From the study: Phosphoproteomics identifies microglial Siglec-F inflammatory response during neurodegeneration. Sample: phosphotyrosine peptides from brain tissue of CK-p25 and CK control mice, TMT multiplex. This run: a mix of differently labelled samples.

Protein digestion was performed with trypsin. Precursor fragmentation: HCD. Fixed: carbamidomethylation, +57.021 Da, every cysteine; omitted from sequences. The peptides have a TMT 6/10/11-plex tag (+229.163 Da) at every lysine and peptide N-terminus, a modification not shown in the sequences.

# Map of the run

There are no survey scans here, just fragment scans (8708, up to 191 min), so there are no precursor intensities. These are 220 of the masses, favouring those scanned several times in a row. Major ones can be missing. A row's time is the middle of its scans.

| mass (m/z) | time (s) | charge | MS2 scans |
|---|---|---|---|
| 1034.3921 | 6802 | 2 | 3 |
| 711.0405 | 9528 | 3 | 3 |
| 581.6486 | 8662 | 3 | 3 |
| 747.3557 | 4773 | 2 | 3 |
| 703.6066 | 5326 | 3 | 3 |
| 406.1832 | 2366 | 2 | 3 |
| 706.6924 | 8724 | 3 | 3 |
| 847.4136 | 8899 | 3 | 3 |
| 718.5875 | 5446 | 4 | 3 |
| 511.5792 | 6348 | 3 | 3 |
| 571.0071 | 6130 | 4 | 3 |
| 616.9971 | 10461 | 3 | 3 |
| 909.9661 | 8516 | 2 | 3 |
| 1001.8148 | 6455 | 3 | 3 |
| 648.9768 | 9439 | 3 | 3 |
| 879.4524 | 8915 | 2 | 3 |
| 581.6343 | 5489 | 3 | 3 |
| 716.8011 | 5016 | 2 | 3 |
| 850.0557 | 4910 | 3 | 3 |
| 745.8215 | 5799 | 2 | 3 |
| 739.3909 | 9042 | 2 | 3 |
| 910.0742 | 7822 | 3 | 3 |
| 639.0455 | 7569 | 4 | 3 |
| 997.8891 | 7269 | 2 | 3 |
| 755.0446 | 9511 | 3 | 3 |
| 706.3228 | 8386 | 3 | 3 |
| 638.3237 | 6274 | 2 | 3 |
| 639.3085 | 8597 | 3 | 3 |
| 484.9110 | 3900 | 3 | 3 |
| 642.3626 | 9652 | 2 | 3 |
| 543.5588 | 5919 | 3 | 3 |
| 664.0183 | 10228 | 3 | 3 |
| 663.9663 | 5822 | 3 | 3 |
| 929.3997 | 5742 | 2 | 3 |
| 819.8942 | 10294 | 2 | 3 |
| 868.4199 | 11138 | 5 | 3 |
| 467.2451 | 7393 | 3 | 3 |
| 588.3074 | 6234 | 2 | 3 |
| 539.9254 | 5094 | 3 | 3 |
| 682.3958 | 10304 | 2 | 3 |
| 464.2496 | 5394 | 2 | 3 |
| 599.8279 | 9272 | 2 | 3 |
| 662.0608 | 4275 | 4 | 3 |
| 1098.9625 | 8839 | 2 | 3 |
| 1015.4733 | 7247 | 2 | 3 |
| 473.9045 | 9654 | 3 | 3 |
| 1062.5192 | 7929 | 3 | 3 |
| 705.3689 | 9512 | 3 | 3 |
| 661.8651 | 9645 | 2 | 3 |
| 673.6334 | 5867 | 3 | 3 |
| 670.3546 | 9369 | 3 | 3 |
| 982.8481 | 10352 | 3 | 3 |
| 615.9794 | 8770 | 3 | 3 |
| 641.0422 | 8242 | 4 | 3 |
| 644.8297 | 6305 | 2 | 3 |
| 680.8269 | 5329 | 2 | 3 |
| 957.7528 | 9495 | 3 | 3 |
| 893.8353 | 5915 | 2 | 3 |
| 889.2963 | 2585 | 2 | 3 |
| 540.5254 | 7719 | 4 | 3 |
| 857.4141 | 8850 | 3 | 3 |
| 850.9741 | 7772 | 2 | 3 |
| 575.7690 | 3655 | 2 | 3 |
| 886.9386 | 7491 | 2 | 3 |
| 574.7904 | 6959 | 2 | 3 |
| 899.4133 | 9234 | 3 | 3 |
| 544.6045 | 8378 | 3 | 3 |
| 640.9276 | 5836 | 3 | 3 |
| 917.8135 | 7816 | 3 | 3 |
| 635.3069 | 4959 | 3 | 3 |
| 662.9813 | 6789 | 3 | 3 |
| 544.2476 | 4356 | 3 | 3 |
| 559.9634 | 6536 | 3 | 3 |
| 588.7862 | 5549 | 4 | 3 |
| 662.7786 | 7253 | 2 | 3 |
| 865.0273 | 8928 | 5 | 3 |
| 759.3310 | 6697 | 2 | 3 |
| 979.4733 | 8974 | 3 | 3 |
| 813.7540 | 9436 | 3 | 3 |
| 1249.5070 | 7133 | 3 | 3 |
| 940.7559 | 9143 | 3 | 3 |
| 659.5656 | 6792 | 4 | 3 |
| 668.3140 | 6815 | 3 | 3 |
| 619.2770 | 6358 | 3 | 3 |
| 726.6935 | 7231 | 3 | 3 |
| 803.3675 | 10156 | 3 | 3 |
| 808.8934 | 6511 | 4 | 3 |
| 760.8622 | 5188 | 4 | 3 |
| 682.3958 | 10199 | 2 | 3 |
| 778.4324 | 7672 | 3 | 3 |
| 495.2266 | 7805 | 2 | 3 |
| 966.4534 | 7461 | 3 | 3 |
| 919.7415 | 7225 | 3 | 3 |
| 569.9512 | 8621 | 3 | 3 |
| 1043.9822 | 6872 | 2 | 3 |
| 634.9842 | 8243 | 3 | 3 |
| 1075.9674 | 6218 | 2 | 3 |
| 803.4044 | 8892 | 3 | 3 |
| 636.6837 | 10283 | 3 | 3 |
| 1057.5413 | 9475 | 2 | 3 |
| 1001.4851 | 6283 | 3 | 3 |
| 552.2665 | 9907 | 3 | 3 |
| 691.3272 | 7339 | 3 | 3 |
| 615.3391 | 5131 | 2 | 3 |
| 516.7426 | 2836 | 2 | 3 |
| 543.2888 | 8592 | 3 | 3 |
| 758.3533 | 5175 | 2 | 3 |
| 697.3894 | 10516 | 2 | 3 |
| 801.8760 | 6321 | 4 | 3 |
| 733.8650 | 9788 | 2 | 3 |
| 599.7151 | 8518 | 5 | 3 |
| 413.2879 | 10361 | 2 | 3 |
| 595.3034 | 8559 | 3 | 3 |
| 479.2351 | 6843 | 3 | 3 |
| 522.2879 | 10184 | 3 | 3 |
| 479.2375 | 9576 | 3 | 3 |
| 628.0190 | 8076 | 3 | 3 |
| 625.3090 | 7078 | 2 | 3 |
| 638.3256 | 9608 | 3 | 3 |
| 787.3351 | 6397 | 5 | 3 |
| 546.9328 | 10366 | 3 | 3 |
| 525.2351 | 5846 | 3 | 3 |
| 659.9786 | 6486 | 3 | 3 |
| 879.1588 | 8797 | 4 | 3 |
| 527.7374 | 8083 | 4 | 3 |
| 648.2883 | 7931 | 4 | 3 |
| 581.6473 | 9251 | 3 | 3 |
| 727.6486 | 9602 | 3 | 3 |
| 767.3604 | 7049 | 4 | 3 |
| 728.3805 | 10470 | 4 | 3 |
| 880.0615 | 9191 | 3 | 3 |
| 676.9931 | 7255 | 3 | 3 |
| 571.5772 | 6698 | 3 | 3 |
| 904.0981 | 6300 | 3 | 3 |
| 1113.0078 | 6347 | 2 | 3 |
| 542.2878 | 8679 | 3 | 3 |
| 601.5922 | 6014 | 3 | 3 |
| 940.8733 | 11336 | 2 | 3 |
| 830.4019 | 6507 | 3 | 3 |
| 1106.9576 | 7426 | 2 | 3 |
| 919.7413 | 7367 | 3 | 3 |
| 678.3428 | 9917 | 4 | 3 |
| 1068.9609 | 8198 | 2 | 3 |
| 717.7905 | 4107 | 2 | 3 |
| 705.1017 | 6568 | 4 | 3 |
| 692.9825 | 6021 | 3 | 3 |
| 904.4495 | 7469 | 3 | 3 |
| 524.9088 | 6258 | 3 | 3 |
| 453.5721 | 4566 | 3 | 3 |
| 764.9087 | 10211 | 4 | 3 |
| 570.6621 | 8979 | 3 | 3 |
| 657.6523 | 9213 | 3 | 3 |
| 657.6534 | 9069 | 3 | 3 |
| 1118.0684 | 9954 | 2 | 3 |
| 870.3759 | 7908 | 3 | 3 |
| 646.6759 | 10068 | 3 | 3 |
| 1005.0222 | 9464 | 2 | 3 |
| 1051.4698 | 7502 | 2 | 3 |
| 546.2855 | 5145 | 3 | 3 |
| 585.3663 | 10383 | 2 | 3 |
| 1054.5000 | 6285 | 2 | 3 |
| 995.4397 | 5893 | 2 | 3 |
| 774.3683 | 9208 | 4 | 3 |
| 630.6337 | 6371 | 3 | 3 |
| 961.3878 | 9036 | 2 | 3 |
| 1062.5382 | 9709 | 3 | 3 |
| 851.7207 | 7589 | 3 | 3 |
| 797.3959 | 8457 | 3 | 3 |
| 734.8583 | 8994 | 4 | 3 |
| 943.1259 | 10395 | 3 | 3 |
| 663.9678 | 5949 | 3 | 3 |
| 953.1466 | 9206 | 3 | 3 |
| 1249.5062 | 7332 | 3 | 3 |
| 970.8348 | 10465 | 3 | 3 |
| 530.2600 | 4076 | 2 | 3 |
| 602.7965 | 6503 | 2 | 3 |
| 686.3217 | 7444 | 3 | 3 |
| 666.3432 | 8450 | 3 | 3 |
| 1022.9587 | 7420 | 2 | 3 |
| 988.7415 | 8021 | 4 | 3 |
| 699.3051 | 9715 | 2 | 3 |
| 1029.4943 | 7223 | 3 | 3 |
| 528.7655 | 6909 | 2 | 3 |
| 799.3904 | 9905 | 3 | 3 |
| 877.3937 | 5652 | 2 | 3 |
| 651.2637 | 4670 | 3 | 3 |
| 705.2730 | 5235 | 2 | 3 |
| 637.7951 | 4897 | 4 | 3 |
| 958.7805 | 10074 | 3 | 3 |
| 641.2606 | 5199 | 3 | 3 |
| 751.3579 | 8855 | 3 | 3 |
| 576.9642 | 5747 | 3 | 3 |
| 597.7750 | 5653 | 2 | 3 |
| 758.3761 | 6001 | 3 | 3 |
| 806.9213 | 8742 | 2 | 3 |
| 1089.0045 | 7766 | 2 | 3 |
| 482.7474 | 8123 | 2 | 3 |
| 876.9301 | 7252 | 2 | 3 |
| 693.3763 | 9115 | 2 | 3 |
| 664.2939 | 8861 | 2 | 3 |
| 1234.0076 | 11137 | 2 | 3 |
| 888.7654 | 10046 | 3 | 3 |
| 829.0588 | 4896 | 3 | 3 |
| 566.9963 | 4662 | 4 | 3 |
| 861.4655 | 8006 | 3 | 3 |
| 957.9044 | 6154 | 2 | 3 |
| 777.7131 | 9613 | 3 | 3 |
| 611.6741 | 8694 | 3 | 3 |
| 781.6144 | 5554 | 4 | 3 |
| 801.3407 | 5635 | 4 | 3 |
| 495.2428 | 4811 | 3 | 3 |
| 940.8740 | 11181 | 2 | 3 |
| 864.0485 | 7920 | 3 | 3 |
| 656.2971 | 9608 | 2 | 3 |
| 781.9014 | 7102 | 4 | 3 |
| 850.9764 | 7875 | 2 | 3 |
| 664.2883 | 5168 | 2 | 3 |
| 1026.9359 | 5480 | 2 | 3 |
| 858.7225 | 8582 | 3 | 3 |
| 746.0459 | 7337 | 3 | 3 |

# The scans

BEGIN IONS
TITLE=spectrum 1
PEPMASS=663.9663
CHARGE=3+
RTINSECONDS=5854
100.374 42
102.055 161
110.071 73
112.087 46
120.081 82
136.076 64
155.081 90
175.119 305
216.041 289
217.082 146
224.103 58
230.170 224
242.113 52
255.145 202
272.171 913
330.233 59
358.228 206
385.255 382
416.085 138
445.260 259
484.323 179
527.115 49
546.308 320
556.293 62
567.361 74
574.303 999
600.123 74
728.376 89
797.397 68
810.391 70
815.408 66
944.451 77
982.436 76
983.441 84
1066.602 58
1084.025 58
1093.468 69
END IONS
Sequence: QSEPGSEGDY(+79.97)M(+15.99)VLPR, confident, 98%
From: Adhesion G protein-coupled receptor B2 (Adgrb2, Q8CGM1)
Annotated peaks: y1 +R (175.119), y2 +P (272.171), y3 +L (385.255), y4 +V (484.323), b1 +Q (358.228), b2 +S (445.260), b3 +E (574.303), b5 +PG (728.376), b6 +S (815.408), b7 +E (944.451), y2-NH3 (255.145), y5-CH4SO (567.361), y6-CH4SO (810.391), y8-CH4SO (982.436), b3-H2O (556.293), b6-H2O (797.397), a1 (330.233), a3 (546.308), int. PG (155.081), int. SE (217.082), int. PGS-H2O (224.103), int. PGS (242.113), int. GDY(+79.97) (416.085), immonium E (102.055), immonium R-NH3 (112.087), immonium Y (136.076), immonium Y(ph) (216.041), tag ion (230.170), y8-CH4SO M+1 (983.441)

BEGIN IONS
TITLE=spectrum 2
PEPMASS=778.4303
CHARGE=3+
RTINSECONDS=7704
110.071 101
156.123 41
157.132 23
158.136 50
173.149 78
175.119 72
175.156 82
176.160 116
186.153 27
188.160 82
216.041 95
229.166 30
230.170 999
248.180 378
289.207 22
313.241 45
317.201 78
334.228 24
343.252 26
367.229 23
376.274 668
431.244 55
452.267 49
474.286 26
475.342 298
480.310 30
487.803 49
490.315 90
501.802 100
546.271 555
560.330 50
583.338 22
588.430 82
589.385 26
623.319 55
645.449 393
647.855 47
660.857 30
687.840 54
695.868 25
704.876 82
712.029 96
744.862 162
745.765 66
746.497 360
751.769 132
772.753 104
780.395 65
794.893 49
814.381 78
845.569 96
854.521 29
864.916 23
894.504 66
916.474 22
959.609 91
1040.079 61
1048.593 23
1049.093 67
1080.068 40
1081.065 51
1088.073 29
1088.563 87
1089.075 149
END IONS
Sequence: SNDKVY(+79.97)ENVTGLVK, confident, 99%
From: Focal adhesion kinase 1 (Ptk2, P34152)
Annotated peaks: y1 +K (376.274), y2 +V (475.342), y3 +L (588.430), y4 +G (645.449), y5 +T (746.497), y6 +V (845.569), y7 +N (959.609), y7(2+) (480.310), y11(2+) (894.504), b1 +S (317.201), b2 +N (431.244), b3 +D (546.271), b4(2+) +K (452.267), b5(2+) +V (501.802), b6(2+) +Y(+79.97) (623.319), b7(2+) +E (687.840), b8(2+) +N (744.862), b11-NH3(2+) (864.916), a1 (289.207), p-H3PO4(3+) (745.765), p-NH3(3+) (772.753), immonium Y(ph) (216.041), tag ion (230.170)

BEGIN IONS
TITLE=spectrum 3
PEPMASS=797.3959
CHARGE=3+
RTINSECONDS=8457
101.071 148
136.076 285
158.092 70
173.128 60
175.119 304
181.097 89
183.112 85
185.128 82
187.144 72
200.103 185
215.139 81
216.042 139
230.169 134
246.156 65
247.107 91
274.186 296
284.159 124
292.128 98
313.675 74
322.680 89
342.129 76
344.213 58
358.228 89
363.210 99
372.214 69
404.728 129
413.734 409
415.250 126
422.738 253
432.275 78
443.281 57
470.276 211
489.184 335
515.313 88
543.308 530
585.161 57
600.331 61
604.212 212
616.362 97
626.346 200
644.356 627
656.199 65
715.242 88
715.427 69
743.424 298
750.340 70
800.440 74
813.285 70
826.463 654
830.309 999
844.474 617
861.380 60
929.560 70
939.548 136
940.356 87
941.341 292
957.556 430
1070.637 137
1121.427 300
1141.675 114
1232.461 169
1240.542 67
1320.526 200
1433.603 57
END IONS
Sequence: GAGQTVTIIAQYQPEDY(+79.97)AR, confident, 99%
From: Disks large homolog 2 (Dlg2, Q91XM9)
Annotated peaks: y1 +R (175.119), y2 +A (246.156), y3 +Y(+79.97) (489.184), y4 +D (604.212), y6 +PE (830.309), y8 +YQ (1121.427), y10 +AQ (1320.526), y11 +I (1433.603), b2 +GA (358.228), b3 +G (415.250), b4 +Q (543.308), b5 +T (644.356), b6 +V (743.424), b7 +T (844.474), b8 +I (957.556), b9 +I (1070.637), b10 +A (1141.675), y1-NH3 (158.092), y5-H2O (715.242), y6-NH3 (813.285), y7-H2O (940.356), y7-NH3 (941.341), y9-NH3 (1232.461), b5-H2O (626.346), b7-H2O (826.463), b8-H2O (939.548), a4 (515.313), a5 (616.362), a6 (715.427), a8 (929.560), int. IA (185.128), int. TI-CO (187.144), int. AQ (200.103), int. TI (215.139), int. QY (292.128), int. PED (342.129), int. PEDY(+79.97) (585.161), int. PEDY(+79.97)A (656.199), immonium Q (101.071), immonium Y (136.076), immonium Y(ph) (216.042), tag ion (230.169)

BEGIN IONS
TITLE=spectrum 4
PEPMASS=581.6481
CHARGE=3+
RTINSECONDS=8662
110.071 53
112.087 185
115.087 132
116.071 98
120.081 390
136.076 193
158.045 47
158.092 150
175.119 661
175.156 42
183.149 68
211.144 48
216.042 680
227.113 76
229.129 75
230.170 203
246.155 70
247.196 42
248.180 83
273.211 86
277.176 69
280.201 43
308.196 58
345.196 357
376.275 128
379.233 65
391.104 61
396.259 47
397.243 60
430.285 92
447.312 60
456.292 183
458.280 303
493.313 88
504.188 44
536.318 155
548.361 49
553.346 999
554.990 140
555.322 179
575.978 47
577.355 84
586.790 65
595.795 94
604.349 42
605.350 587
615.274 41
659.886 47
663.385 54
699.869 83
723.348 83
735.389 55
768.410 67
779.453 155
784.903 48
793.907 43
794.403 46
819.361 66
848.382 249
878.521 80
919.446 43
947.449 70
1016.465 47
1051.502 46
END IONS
Sequence: DLFY(+79.97)VSRPPLAR, confident, 99%
From: Ras/Rap GTPase-activating protein SynGAP (Syngap1, F6SEU4)
Annotated peaks: y1 +R (175.119), y2 +A (246.155), y4 +PL (456.292), y5 +P (553.346), y5(2+) (277.176), y11(2+) (699.869), b1 +D (345.196), b2 +L (458.280), b3 +F (605.350), b4 +Y(+79.97) (848.382), b5 +V (947.449), b7(2+) +SR (595.795), b11(2+) (784.903), y1-NH3 (158.092), y2-NH3 (229.129), y5-NH3 (536.318), y7-NH3 (779.453), y8-NH3 (878.521), b6-H2O (1016.465), b7-H2O(2+) (586.790), a2 (430.285), a3 (577.355), a5 (919.446), int. PL-CO (183.149), int. PL (211.144), int. PPL (308.196), int. PPLA (379.233), int. FY(+79.97) (391.104), int. LFY(+79.97) (504.188), immonium R-NH3 (112.087), immonium F (120.081), immonium Y (136.076), immonium Y(ph) (216.042), tag ion (230.170)

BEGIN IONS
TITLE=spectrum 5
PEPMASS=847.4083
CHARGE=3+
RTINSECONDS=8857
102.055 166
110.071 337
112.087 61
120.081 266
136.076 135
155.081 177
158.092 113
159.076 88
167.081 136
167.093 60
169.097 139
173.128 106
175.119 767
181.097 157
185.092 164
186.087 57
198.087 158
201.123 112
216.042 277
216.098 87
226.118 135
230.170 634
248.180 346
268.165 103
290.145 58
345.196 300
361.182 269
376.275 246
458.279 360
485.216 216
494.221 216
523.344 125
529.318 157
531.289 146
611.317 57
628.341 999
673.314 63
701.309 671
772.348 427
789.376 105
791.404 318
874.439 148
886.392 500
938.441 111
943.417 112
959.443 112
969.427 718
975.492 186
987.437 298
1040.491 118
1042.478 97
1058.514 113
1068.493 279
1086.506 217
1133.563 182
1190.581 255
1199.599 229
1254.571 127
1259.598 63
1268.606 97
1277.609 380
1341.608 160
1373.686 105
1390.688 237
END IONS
Sequence: DLY(+79.97)ANTVLSGGTTM(+15.99)YPGIADR, possible, 50%; alternatively DLY(+79.97)ANTVLSGGTTM(+15.99)YPGLADR, possible, 50%
The sequence fits with Ile and with Leu.
From: Actin, cytoplasmic 2 (Actg1, P63260) (or a close relative)
Annotated peaks for the first candidate: y1 +R (175.119), y2 +D (290.145), y3 +A (361.182), y3(2+) (181.097), y5 +GI (531.289), y6 +P (628.341), y7 +Y (791.404), y8 +M(+15.99) (938.441), y12 (1254.571), y13 +S (1341.608), b1 +D (345.196), b2 +L (458.279), b3 +Y(+79.97) (701.309), b4 +A (772.348), b5 +N (886.392), b6 +T (987.437), b7 +V (1086.506), b8 +L (1199.599), y1-NH3 (158.092), y6-NH3 (611.317), y8-CH4SO (874.439), y9-CH4SO (975.492), y11-CH4SO (1133.563), y12-CH4SO (1190.581), y13-CH4SO (1277.609), y14-CH4SO (1390.688), b6-H2O (969.427), b7-H2O (1068.493), b9-H2O (1268.606), a3 (673.314), a6 (959.443), a7 (1058.514), int. PG (155.081), int. GT (159.076), int. TV-CO (173.128), int. AN (186.087), int. NT-H2O (198.087), int. TV (201.123), int. NT (216.098), int. PGI (268.165), immonium R-NH3 (112.087), immonium Y (136.076), immonium Y(ph) (216.042), tag ion (230.170)

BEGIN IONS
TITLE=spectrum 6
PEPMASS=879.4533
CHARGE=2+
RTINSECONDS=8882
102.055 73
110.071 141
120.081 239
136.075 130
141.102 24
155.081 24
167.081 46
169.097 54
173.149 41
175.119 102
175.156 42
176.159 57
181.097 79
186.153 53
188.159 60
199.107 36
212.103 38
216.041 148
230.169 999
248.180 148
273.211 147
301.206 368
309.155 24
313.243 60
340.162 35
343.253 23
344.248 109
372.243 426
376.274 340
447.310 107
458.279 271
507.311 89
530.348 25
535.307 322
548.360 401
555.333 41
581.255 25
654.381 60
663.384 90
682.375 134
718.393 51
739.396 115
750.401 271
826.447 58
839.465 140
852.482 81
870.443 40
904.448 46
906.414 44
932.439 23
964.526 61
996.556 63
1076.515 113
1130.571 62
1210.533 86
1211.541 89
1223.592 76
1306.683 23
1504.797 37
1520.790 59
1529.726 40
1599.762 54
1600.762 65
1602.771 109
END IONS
Sequence: AAYFGIY(+79.97)DTAK, confident, 99%
From: ADP/ATP translocase 2 (Slc25a5, P51881)
Annotated peaks: y1 +K (376.274), y2 +A (447.310), y3 +T (548.360), y4 +D (663.384), y5 +Y(+79.97) (906.414), y7 +GI (1076.515), y8 +F (1223.592), b1 +A (301.206), b2 +A (372.243), b3 +Y (535.307), b4 +F (682.375), b5 +G (739.396), b6 +I (852.482), b8 +Y(+79.97)D (1210.533), y3-H2O (530.348), a1 (273.211), a2 (344.248), a3 (507.311), a4 (654.381), p-H2O(2+) (870.443), immonium F (120.081), immonium Y (136.075), immonium Y(ph) (216.041), tag ion (230.169), b8 M+1 (1211.541)

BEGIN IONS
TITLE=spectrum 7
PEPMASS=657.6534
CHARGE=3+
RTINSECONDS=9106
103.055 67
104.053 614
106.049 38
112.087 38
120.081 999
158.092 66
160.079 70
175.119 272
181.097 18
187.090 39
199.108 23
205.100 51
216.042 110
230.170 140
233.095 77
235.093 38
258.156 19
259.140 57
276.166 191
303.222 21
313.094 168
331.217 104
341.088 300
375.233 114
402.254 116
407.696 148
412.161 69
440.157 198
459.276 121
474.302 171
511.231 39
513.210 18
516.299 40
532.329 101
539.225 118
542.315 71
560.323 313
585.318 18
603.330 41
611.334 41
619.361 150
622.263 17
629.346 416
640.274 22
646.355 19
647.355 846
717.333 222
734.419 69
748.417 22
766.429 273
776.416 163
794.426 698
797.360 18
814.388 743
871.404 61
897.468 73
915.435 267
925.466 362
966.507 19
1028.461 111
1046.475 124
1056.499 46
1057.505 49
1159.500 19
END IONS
Sequence: TAGTSFMMTPY(+79.97)VVTR, confident, 99%
From: Mitogen-activated protein kinase 8 (Mapk8, Q91Y86) (or a close relative)
Annotated peaks: y1 +R (175.119), y2 +T (276.166), y3 +V (375.233), y4 +V (474.302), y5 +Y(+79.97) (717.333), y6 +P (814.388), y6(2+) (407.696), y7 +T (915.435), y8 +M (1046.475), b1 +T (331.217), b2 +A (402.254), b3 +G (459.276), b4 +T (560.323), b5 +S (647.355), b6 +F (794.426), b7 +M (925.466), b8 +M (1056.499), y1-NH3 (158.092), y2-H2O (258.156), y2-NH3 (259.140), y6-NH3 (797.360), y8-H2O (1028.461), y9-H2O (1159.500), b4-H2O (542.315), b5-H2O (629.346), b6-H2O (776.416), a1 (303.222), a4 (532.329), a5 (619.361), a6 (766.429), a7 (897.468), int. TP-H2O (181.097), int. TP (199.108), int. MT-CO (205.100), int. MT (233.095), int. PY(+79.97)-CO (313.094), int. PY(+79.97) (341.088), int. PY(+79.97)V (440.157), int. PY(+79.97)VV (539.225), int. PY(+79.97)VVT (640.274), immonium M (104.053), immonium R-NH3 (112.087), immonium F (120.081), immonium Y(ph) (216.042), tag ion (230.170), b8 M+1 (1057.505)

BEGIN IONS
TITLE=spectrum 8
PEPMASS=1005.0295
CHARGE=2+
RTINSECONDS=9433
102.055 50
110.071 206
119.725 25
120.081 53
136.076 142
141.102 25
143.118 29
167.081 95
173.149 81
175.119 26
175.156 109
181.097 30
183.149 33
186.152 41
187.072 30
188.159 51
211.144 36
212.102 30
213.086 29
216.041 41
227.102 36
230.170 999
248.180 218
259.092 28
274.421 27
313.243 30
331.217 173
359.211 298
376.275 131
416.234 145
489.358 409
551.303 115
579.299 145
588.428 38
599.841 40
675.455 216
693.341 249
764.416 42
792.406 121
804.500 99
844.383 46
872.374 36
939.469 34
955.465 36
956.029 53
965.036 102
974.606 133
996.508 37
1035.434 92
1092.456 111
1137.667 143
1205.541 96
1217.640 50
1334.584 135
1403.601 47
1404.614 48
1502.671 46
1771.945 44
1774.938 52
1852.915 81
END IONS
Sequence: EGYNVY(+79.97)GIESVKI, confident, 99%
From: Glutamate receptor 2 (Gria2, P23819)
Annotated peaks: y2 +KI (489.358), y3 +V (588.428), y4 +S (675.455), y5 +E (804.500), y7 +GI (974.606), y8 +Y(+79.97) (1217.640), b1 +E (359.211), b2 +G (416.234), b3 +Y (579.299), b4 +N (693.341), b5 +V (792.406), b6 +Y(+79.97) (1035.434), b7 +G (1092.456), b8 +I (1205.541), b9 +E (1334.584), b12(2+) +SVK (939.469), b10-H2O (1403.601), b11-H2O (1502.671), a1 (331.217), a3 (551.303), a5 (764.416), p-H3PO4(2+) (956.029), p-NH3(2+) (996.508), immonium E (102.055), immonium Y (136.076), immonium Y(ph) (216.041), tag ion (230.170), b10-H2O M+1 (1404.614)

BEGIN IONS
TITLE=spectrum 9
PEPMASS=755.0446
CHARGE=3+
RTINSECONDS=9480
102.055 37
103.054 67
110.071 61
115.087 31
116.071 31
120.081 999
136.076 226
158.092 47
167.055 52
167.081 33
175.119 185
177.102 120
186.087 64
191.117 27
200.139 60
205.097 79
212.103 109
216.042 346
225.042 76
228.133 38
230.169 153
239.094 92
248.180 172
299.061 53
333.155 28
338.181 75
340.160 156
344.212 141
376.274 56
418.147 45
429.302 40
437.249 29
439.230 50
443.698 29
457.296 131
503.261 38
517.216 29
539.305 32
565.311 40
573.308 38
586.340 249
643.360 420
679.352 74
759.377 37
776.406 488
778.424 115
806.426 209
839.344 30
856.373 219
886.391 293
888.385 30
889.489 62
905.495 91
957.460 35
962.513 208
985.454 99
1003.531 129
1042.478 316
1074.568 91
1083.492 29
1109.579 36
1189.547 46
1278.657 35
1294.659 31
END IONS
Sequence: NLEGY(+79.97)VGFANLPNQVYR, confident, 99%
From: Septin-7 (Septin7, O55131)
Annotated peaks: y1 +R (175.119), y2 +Y (338.181), y3 +V (437.249), y4 +Q (565.311), y5 +N (679.352), y6 +P (776.406), y7 +L (889.489), y8 +N (1003.531), y9 +A (1074.568), y11 +GF (1278.657), b1 +N (344.212), b2 +L (457.296), b3 +E (586.340), b4 +G (643.360), b5 +Y(+79.97) (886.391), b6 +V (985.454), b7 +G (1042.478), b8 +F (1189.547), y1-NH3 (158.092), y6-NH3 (759.377), a2 (429.302), a6 (957.460), int. GF-CO (177.102), int. AN (186.087), int. NL-CO (200.139), int. GF (205.097), int. PN (212.103), int. NL (228.133), int. FAN (333.155), int. PNQ (340.160), int. NLPN (439.230), immonium E (102.055), immonium F (120.081), immonium Y (136.076), immonium Y(ph) (216.042), tag ion (230.169)

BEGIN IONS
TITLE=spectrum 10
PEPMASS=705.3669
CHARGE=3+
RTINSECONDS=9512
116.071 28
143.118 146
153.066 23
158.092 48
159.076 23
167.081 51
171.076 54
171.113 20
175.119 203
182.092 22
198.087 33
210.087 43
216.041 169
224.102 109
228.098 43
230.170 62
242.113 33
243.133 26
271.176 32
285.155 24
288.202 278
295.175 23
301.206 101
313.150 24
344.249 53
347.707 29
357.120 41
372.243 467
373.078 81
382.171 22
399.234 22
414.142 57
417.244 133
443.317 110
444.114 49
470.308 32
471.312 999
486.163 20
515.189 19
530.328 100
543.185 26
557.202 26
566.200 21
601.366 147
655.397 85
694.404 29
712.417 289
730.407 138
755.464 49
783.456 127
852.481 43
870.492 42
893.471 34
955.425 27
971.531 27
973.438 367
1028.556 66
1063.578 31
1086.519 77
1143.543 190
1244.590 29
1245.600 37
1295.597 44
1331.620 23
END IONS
Sequence: AAVPSGASTGIY(+79.97)EALELR, confident, 99%
From: Alpha-enolase (Eno1, P17182) (or a close relative)
Annotated peaks: y1 +R (175.119), y2 +L (288.202), y3 +E (417.244), y4 +L (530.328), y5 +A (601.366), y6 +E (730.407), y7 +Y(+79.97) (973.438), y8 +I (1086.519), y9 +G (1143.543), y10 +T (1244.590), y11 +S (1331.620), b1 +A (301.206), b2 +A (372.243), b3 +V (471.312), b5 +PS (655.397), b6 +G (712.417), b7 +A (783.456), b8 +S (870.492), b9 +T (971.531), b10 +G (1028.556), y1-NH3 (158.092), y2-NH3 (271.176), y3-H2O (399.234), y7-H2O (955.425), b6-H2O (694.404), b8-H2O (852.481), a2 (344.249), a3 (443.317), a7 (755.464), int. AV-CO (143.118), int. AS (159.076), int. AV (171.113), int. PSG-H2O (224.102), int. PSG (242.113), int. LE (243.133), int. PSGA (313.150), int. IY(+79.97) (357.120), int. Y(+79.97)E (373.078), int. GIY(+79.97) (414.142), int. Y(+79.97)EA (444.114), int. IY(+79.97)E (486.163), int. TGIY(+79.97) (515.189), int. GIY(+79.97)E (543.185), int. IY(+79.97)EA (557.202), immonium Y(ph) (216.041), tag ion (230.170), y10 M+1 (1245.600)

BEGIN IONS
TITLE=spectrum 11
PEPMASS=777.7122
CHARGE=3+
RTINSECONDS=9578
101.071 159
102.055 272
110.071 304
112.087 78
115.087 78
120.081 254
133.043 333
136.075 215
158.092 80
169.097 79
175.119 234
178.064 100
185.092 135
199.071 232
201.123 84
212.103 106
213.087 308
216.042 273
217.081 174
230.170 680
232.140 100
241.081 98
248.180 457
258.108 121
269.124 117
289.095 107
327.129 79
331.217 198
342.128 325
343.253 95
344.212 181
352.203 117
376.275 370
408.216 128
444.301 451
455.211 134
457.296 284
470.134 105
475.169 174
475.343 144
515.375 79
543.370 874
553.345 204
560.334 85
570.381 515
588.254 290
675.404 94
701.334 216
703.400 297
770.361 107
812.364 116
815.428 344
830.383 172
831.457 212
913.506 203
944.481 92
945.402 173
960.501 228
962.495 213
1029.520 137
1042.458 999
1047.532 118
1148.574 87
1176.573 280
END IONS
Sequence: TIVCQESELPDELLY(+79.97)GR, confident, 99%
From: LanC-like protein 2 (Lancl2, Q9JJK2)
Annotated peaks: y1 +R (175.119), y2 +G (232.140), y3 +Y(+79.97) (475.169), y4 +L (588.254), y5 +L (701.334), y6 +E (830.383), y7 +D (945.402), y8 +P (1042.458), b1 +T (331.217), b2 +I (444.301), b3 +V (543.370), b4 +C (703.400), b5 +Q (831.457), b6 +E (960.501), b7 +S (1047.532), b8 +E (1176.573), y1-NH3 (158.092), y6-H2O (812.364), b7-H2O (1029.520), a3 (515.375), a4 (675.404), a8 (1148.574), int. PD-CO (185.092), int. ES-H2O (199.071), int. PD (213.087), int. ES (217.081), int. QE (258.108), int. CQ (289.095), int. PDE (342.128), int. ELPD (455.211), immonium Q (101.071), immonium E (102.055), immonium R-NH3 (112.087), immonium C(cam) (133.043), immonium Y (136.075), immonium Y(ph) (216.042), tag ion (230.170)

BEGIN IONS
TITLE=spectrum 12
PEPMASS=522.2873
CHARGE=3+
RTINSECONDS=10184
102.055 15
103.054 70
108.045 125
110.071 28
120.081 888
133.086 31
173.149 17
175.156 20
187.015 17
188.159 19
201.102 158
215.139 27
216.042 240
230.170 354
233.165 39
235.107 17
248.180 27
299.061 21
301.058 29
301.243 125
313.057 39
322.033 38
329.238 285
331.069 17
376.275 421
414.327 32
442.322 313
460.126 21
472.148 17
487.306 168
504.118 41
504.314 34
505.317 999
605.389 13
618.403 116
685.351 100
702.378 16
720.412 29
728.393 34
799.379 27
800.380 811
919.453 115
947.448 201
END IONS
Sequence: VIY(+79.97)DFIEK, confident, 99%
From: Actin nucleation-promoting factor WASL (Wasl, Q91YD9)
Annotated peaks: y1 +K (376.275), y2 +E (505.317), y3 +I (618.403), b1 +V (329.238), b2 +I (442.322), b3 +Y(+79.97) (685.351), b4 +D (800.380), b5 +F (947.448), y2-H2O (487.306), a1 (301.243), a2 (414.327), a5 (919.453), int. IY(+79.97)D (472.148), immonium E (102.055), immonium F (120.081), immonium Y(ph) (216.042), tag ion (230.170)

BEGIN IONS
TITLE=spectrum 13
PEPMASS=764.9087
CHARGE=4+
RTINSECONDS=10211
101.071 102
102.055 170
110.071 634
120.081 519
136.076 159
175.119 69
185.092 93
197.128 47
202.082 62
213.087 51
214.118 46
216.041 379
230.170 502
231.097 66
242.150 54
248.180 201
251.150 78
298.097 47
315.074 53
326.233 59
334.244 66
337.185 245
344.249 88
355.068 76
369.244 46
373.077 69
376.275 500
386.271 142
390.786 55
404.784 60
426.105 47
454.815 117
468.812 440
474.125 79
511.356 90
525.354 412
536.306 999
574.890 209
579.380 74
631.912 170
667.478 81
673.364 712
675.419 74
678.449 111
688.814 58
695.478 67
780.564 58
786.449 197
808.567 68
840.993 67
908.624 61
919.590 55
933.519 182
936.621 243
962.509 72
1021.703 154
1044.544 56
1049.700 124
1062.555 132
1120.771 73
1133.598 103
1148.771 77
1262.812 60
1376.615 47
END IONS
Sequence: RPLVLQLVNSTTEY(+79.97)AEFLHCK, confident, 99%
From: Dynamin-1 (Dnm1, P39053)
Annotated peaks: y1 +K (376.275), y2 +C (536.306), y3 +H (673.364), y3(2+) (337.185), y4 +L (786.449), y5 +F (933.519), y6 +E (1062.555), y7 +A (1133.598), y8 +Y(+79.97) (1376.615), y8(2+) (688.814), b1 +R (386.271), b4 +PLV (695.478), b5 +L (808.567), b5(2+) (404.784), b6 +Q (936.621), b6(2+) (468.812), b7 +L (1049.700), b7(2+) (525.354), b8 +V (1148.771), b8(2+) (574.890), b9 +N (1262.812), b9(2+) (631.912), b10(2+) +S (675.419), b13(2+) +TTE (840.993), b14(2+) +Y(+79.97) (962.509), y6-H2O (1044.544), b3-NH3 (579.380), b4-NH3 (678.449), b6-NH3 (919.590), a4 (667.478), a5 (780.564), a6 (908.624), a7 (1021.703), a8 (1120.771), int. NS (202.082), int. TE-H2O (213.087), int. VN (214.118), int. TE (231.097), int. LQ (242.150), int. LH (251.150), int. HC (298.097), int. Y(+79.97)A (315.074), int. EY(+79.97)-H2O (355.068), int. EY(+79.97) (373.077), int. TEY(+79.97) (474.125), immonium Q (101.071), immonium E (102.055), immonium H (110.071), immonium F (120.081), immonium Y (136.076), immonium Y(ph) (216.041), tag ion (230.170)

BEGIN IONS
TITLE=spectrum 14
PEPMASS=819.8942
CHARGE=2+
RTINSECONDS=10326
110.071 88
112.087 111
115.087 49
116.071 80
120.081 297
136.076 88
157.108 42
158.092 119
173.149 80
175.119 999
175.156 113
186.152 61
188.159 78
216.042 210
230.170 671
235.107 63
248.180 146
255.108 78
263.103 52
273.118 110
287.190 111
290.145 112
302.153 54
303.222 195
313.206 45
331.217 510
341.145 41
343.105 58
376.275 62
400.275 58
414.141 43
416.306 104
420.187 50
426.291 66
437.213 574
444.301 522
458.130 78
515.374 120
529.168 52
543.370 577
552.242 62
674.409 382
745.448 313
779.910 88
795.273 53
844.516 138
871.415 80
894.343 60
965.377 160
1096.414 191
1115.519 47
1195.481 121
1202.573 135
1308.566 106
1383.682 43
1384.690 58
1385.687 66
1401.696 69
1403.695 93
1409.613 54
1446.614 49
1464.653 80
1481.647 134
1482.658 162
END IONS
Sequence: TLVMAVY(+79.97)DFDR, confident, 99%
From: Synaptotagmin-1 (Syt1, P46096)
Annotated peaks: y1 +R (175.119), y2 +D (290.145), y3 +F (437.213), y4 +D (552.242), y5 +Y(+79.97) (795.273), y6 +V (894.343), y7 +A (965.377), y8 +M (1096.414), y9 +V (1195.481), y10 +L (1308.566), b1 +T (331.217), b2 +L (444.301), b3 +V (543.370), b4 +M (674.409), b5 +A (745.448), b6 +V (844.516), b8 +Y(+79.97)D (1202.573), b10 +FD (1464.653), y1-H2O (157.108), y1-NH3 (158.092), y2-NH3 (273.118), y3-NH3 (420.187), b2-H2O (426.291), a1 (303.222), a2 (416.306), a3 (515.374), int. DF-CO (235.107), int. DF (263.103), int. VMA (302.153), int. VY(+79.97) (343.105), int. AVY(+79.97) (414.141), int. VY(+79.97)D (458.130), int. AVY(+79.97)D (529.168), immonium R-NH3 (112.087), immonium F (120.081), immonium Y (136.076), immonium Y(ph) (216.042), tag ion (230.170)

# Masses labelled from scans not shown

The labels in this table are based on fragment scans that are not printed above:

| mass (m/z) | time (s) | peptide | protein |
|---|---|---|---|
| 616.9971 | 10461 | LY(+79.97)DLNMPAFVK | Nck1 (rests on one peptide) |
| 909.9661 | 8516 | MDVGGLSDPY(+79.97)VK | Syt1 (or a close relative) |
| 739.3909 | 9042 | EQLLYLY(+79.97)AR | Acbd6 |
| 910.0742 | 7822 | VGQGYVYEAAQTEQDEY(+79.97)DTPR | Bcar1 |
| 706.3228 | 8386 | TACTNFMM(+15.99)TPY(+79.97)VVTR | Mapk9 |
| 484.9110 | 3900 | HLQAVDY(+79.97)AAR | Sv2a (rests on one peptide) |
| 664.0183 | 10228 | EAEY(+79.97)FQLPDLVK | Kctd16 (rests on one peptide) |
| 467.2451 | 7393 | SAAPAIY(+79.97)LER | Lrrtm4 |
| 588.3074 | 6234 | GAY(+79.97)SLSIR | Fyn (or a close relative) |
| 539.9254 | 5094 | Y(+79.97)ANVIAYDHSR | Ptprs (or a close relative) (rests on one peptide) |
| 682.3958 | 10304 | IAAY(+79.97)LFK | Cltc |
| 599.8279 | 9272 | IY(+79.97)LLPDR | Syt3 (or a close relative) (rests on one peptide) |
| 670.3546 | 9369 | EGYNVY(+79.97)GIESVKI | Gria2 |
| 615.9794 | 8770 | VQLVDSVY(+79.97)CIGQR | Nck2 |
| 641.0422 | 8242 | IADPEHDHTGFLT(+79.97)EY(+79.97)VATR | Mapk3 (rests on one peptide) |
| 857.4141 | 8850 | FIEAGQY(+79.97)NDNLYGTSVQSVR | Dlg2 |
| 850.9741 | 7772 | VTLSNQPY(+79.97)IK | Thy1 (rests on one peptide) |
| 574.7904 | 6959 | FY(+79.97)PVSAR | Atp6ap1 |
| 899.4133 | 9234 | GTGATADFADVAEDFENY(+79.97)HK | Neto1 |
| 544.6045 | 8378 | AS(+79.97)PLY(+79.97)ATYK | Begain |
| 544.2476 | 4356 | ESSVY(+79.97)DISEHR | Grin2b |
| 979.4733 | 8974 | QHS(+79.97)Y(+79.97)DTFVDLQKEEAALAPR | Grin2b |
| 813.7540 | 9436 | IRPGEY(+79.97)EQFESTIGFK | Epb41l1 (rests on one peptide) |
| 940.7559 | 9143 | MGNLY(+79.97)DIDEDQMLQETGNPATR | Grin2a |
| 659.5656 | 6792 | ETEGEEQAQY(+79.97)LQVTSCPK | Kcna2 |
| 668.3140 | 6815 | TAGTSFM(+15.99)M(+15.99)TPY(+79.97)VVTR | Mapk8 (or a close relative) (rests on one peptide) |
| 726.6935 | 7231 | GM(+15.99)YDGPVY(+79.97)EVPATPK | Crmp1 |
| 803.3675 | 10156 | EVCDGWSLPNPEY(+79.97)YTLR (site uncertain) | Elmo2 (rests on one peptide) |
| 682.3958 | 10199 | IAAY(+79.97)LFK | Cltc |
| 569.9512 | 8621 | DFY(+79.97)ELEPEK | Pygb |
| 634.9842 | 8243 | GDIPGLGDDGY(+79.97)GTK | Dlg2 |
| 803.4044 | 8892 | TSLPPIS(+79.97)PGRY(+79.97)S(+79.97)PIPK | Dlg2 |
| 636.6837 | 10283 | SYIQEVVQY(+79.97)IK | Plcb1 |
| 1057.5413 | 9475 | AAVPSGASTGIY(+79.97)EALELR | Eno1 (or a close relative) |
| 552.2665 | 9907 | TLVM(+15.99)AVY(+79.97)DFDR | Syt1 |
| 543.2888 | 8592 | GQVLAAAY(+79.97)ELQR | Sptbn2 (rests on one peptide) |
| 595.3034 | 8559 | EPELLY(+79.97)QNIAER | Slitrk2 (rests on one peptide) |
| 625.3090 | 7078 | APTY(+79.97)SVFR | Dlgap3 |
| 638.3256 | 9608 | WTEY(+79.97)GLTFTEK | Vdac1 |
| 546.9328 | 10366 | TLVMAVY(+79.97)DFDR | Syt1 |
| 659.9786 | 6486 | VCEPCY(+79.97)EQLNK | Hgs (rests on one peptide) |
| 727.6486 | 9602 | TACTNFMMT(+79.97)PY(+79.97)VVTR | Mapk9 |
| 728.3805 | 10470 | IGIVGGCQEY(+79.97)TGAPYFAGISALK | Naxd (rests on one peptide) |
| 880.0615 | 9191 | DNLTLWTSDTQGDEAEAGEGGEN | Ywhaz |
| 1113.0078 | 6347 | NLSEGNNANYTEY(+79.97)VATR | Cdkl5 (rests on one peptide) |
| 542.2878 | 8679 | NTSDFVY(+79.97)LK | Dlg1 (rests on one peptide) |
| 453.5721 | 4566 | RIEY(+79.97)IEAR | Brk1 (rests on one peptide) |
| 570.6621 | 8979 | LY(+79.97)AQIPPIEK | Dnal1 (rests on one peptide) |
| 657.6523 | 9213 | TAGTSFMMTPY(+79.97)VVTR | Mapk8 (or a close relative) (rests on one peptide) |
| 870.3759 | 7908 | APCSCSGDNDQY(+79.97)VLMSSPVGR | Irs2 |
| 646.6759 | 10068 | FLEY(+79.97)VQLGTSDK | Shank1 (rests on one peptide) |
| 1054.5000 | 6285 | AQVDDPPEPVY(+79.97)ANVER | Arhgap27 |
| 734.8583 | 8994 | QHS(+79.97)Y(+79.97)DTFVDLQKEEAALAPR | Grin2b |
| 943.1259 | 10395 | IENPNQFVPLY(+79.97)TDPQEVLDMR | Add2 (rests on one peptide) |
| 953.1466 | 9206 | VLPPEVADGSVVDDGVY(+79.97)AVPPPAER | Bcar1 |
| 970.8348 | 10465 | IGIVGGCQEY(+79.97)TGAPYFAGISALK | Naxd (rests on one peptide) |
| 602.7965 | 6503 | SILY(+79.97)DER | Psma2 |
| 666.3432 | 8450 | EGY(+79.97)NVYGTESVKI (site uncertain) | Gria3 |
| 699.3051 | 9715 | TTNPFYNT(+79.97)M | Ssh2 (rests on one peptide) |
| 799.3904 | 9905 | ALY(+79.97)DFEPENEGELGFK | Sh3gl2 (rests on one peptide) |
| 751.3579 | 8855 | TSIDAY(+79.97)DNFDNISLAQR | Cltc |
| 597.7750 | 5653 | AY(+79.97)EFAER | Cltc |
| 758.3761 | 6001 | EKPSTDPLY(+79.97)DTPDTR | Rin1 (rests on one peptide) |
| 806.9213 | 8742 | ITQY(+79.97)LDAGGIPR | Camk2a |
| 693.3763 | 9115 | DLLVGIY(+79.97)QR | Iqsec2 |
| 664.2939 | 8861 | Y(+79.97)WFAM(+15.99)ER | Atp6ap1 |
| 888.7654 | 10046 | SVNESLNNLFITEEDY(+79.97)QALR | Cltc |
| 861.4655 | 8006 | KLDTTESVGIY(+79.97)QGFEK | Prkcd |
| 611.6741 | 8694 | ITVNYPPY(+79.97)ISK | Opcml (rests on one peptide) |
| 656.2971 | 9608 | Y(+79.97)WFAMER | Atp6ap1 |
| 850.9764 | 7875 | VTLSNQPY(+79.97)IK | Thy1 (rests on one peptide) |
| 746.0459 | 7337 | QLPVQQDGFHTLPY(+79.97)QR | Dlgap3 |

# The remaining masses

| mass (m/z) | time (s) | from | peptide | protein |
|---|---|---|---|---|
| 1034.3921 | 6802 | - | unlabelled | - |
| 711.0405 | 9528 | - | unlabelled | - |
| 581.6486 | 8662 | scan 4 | DLFY(+79.97)VSRPPLAR | Syngap1 |
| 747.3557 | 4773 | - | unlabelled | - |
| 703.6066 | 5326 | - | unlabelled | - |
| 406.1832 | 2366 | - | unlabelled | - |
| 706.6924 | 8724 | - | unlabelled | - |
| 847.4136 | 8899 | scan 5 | DLY(+79.97)ANTVLSGGTTM(+15.99)YPGIADR (I or L uncertain) | Actg1 (or a close relative) |
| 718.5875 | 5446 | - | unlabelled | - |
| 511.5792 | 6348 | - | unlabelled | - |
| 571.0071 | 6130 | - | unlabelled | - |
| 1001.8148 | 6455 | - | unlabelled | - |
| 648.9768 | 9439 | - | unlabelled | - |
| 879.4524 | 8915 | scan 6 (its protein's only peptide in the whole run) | AAYFGIY(+79.97)DTAK | Slc25a5 (rests on one peptide) |
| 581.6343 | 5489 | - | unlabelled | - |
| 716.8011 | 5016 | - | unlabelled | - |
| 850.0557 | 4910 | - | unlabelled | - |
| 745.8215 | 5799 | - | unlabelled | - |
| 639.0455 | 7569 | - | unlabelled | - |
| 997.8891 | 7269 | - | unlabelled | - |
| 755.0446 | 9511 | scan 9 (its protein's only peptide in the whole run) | NLEGY(+79.97)VGFANLPNQVYR | Septin7 (rests on one peptide) |
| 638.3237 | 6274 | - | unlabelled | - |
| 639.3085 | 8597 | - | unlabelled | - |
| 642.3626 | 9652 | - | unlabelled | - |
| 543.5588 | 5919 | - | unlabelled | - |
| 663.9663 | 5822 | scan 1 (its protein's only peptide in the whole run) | QSEPGSEGDY(+79.97)M(+15.99)VLPR | Adgrb2 (rests on one peptide) |
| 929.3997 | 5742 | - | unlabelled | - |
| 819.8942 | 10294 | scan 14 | TLVMAVY(+79.97)DFDR | Syt1 |
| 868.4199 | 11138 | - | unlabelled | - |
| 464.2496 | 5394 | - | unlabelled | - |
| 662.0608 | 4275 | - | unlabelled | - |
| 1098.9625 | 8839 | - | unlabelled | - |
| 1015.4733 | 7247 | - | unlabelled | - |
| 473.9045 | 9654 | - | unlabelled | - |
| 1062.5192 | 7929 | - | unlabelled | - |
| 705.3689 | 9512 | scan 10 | AAVPSGASTGIY(+79.97)EALELR | Eno1 (or a close relative) |
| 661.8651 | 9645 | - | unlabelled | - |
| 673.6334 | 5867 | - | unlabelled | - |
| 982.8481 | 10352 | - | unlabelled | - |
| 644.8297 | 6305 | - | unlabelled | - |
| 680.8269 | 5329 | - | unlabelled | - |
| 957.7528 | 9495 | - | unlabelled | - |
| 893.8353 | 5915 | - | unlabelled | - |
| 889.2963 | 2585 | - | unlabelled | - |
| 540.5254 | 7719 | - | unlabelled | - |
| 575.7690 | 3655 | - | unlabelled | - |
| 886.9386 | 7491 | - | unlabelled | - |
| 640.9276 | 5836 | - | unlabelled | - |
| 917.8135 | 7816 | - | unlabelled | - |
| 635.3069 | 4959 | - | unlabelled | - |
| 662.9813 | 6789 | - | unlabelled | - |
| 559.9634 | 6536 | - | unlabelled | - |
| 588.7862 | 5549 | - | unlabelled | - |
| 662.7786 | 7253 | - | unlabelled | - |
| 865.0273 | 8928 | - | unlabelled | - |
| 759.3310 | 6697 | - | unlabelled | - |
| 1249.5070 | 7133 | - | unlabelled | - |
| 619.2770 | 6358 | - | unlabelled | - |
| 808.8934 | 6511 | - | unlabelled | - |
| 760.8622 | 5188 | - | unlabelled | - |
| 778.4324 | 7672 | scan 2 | SNDKVY(+79.97)ENVTGLVK | Ptk2 |
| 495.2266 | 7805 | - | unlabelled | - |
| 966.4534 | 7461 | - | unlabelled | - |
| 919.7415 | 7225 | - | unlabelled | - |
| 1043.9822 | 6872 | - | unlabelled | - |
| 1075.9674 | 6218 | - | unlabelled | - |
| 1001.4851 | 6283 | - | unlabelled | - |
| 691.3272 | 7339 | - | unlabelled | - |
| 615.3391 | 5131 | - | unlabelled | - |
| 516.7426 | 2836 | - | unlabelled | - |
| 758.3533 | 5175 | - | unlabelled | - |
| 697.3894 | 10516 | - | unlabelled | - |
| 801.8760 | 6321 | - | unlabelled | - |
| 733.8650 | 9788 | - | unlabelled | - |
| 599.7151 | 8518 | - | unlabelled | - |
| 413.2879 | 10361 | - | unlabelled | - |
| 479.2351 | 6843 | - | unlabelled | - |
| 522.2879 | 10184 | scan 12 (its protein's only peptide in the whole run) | VIY(+79.97)DFIEK | Wasl (rests on one peptide) |
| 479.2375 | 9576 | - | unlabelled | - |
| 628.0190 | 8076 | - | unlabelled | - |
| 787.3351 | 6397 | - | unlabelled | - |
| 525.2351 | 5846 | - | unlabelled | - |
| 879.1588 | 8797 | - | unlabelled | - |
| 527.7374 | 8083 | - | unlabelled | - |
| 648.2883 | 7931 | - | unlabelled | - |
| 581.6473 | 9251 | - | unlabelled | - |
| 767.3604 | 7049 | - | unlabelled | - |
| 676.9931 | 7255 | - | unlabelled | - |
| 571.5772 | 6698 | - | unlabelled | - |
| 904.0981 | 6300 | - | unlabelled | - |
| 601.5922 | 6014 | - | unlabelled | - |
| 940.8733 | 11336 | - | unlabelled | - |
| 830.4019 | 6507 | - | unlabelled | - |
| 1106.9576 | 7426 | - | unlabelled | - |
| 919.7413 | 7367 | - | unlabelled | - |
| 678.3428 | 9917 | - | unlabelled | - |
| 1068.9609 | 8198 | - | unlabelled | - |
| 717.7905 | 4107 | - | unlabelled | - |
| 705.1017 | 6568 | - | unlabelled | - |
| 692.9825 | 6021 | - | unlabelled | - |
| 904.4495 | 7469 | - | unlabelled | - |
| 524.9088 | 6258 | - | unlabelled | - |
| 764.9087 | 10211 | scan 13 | RPLVLQLVNSTTEY(+79.97)AEFLHCK | Dnm1 |
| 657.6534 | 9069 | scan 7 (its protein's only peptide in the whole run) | TAGTSFMMTPY(+79.97)VVTR | Mapk8 (or a close relative) (rests on one peptide) |
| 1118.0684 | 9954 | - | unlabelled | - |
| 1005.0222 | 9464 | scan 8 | EGYNVY(+79.97)GIESVKI | Gria2 |
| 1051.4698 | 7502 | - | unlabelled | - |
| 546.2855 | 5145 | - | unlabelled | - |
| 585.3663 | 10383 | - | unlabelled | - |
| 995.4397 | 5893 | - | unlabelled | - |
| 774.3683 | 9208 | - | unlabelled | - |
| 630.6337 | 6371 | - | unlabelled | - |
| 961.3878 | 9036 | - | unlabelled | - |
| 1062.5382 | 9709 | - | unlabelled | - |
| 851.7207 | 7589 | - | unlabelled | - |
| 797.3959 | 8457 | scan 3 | GAGQTVTIIAQYQPEDY(+79.97)AR | Dlg2 |
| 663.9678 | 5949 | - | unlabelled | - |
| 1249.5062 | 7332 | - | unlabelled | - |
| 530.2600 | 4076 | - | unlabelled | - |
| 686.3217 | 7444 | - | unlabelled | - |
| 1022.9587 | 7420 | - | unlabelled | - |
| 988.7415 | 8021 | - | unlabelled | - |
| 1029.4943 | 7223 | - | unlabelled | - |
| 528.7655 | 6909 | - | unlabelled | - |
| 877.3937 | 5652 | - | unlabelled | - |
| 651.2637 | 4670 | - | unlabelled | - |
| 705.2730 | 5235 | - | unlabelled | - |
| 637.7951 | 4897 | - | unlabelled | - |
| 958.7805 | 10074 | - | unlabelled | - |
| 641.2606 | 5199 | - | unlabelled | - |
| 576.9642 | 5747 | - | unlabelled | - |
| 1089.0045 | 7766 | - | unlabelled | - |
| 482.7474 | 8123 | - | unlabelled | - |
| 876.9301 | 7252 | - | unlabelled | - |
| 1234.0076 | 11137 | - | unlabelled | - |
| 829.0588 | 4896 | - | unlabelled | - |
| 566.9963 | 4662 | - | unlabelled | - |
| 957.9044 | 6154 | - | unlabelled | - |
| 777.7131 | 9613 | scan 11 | TIVCQESELPDELLY(+79.97)GR | Lancl2 |
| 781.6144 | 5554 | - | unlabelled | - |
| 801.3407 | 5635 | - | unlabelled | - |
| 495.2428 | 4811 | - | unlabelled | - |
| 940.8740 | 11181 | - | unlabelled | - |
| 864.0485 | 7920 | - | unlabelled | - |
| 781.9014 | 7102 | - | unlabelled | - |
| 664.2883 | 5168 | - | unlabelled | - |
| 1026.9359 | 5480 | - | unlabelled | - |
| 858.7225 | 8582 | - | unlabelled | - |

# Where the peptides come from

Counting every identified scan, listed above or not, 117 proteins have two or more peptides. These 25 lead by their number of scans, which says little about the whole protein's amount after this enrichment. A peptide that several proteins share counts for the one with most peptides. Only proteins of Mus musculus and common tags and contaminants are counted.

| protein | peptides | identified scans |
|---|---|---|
| Disks large homolog 2 (Dlg2, Q91XM9) | 9 | 136 |
| Glutamate receptor ionotropic, NMDA 2B (Grin2b, Q01097) | 13 | 121 |
| Tyrosine-protein phosphatase non-receptor type substrate 1 (Sirpa, P97797) | 4 | 67 |
| Sodium/potassium-transporting ATPase subunit alpha-1 (Atp1a1, Q8VDN2) | 4 | 54 |
| Ras/Rap GTPase-activating protein SynGAP (Syngap1, F6SEU4) | 5 | 50 |
| Tyrosine-protein kinase Fyn (Fyn, P39688) | 8 | 41 |
| Clathrin heavy chain 1 (Cltc, Q68FD5) | 7 | 41 |
| Mitogen-activated protein kinase 9 (Mapk9, Q9WTU6) | 3 | 39 |
| Glutamate receptor ionotropic, NMDA 2A (Grin2a, P35436) | 7 | 37 |
| Focal adhesion kinase 1 (Ptk2, P34152) | 5 | 36 |
| Glutamate receptor 3 (Gria3, Q9Z2W9) | 3 | 36 |
| Alpha-enolase (Eno1, P17182) | 4 | 34 |
| Dihydropyrimidinase-related protein 2 (Dpysl2, O08553) | 3 | 33 |
| Glutamate receptor 2 (Gria2, P23819) | 3 | 32 |
| Dual specificity tyrosine-phosphorylation-regulated kinase 1A (Dyrk1a, Q61214) | 3 | 29 |
| V-type proton ATPase subunit E 1 (Atp6v1e1, P50518) | 2 | 28 |
| Potassium voltage-gated channel subfamily A member 2 (Kcna2, P63141) | 2 | 28 |
| Albumin (ALB, P02769, Bos taurus), a common contaminant | 7 | 27 |
| Brain-enriched guanylate kinase-associated protein (Begain, Q68EF6) | 5 | 26 |
| Synaptotagmin-1 (Syt1, P46096) | 4 | 26 |
| Disks large homolog 4 (Dlg4, Q62108) | 7 | 25 |
| Acyl-CoA-binding protein (Dbi, P31786) | 2 | 24 |
| Dynamin-1 (Dnm1, P39053) | 4 | 22 |
| Neuropilin and tolloid-like protein 1 (Neto1, Q8R4I7) | 3 | 21 |
| Calmodulin-1 (Calm1, P0DP26) | 2 | 21 |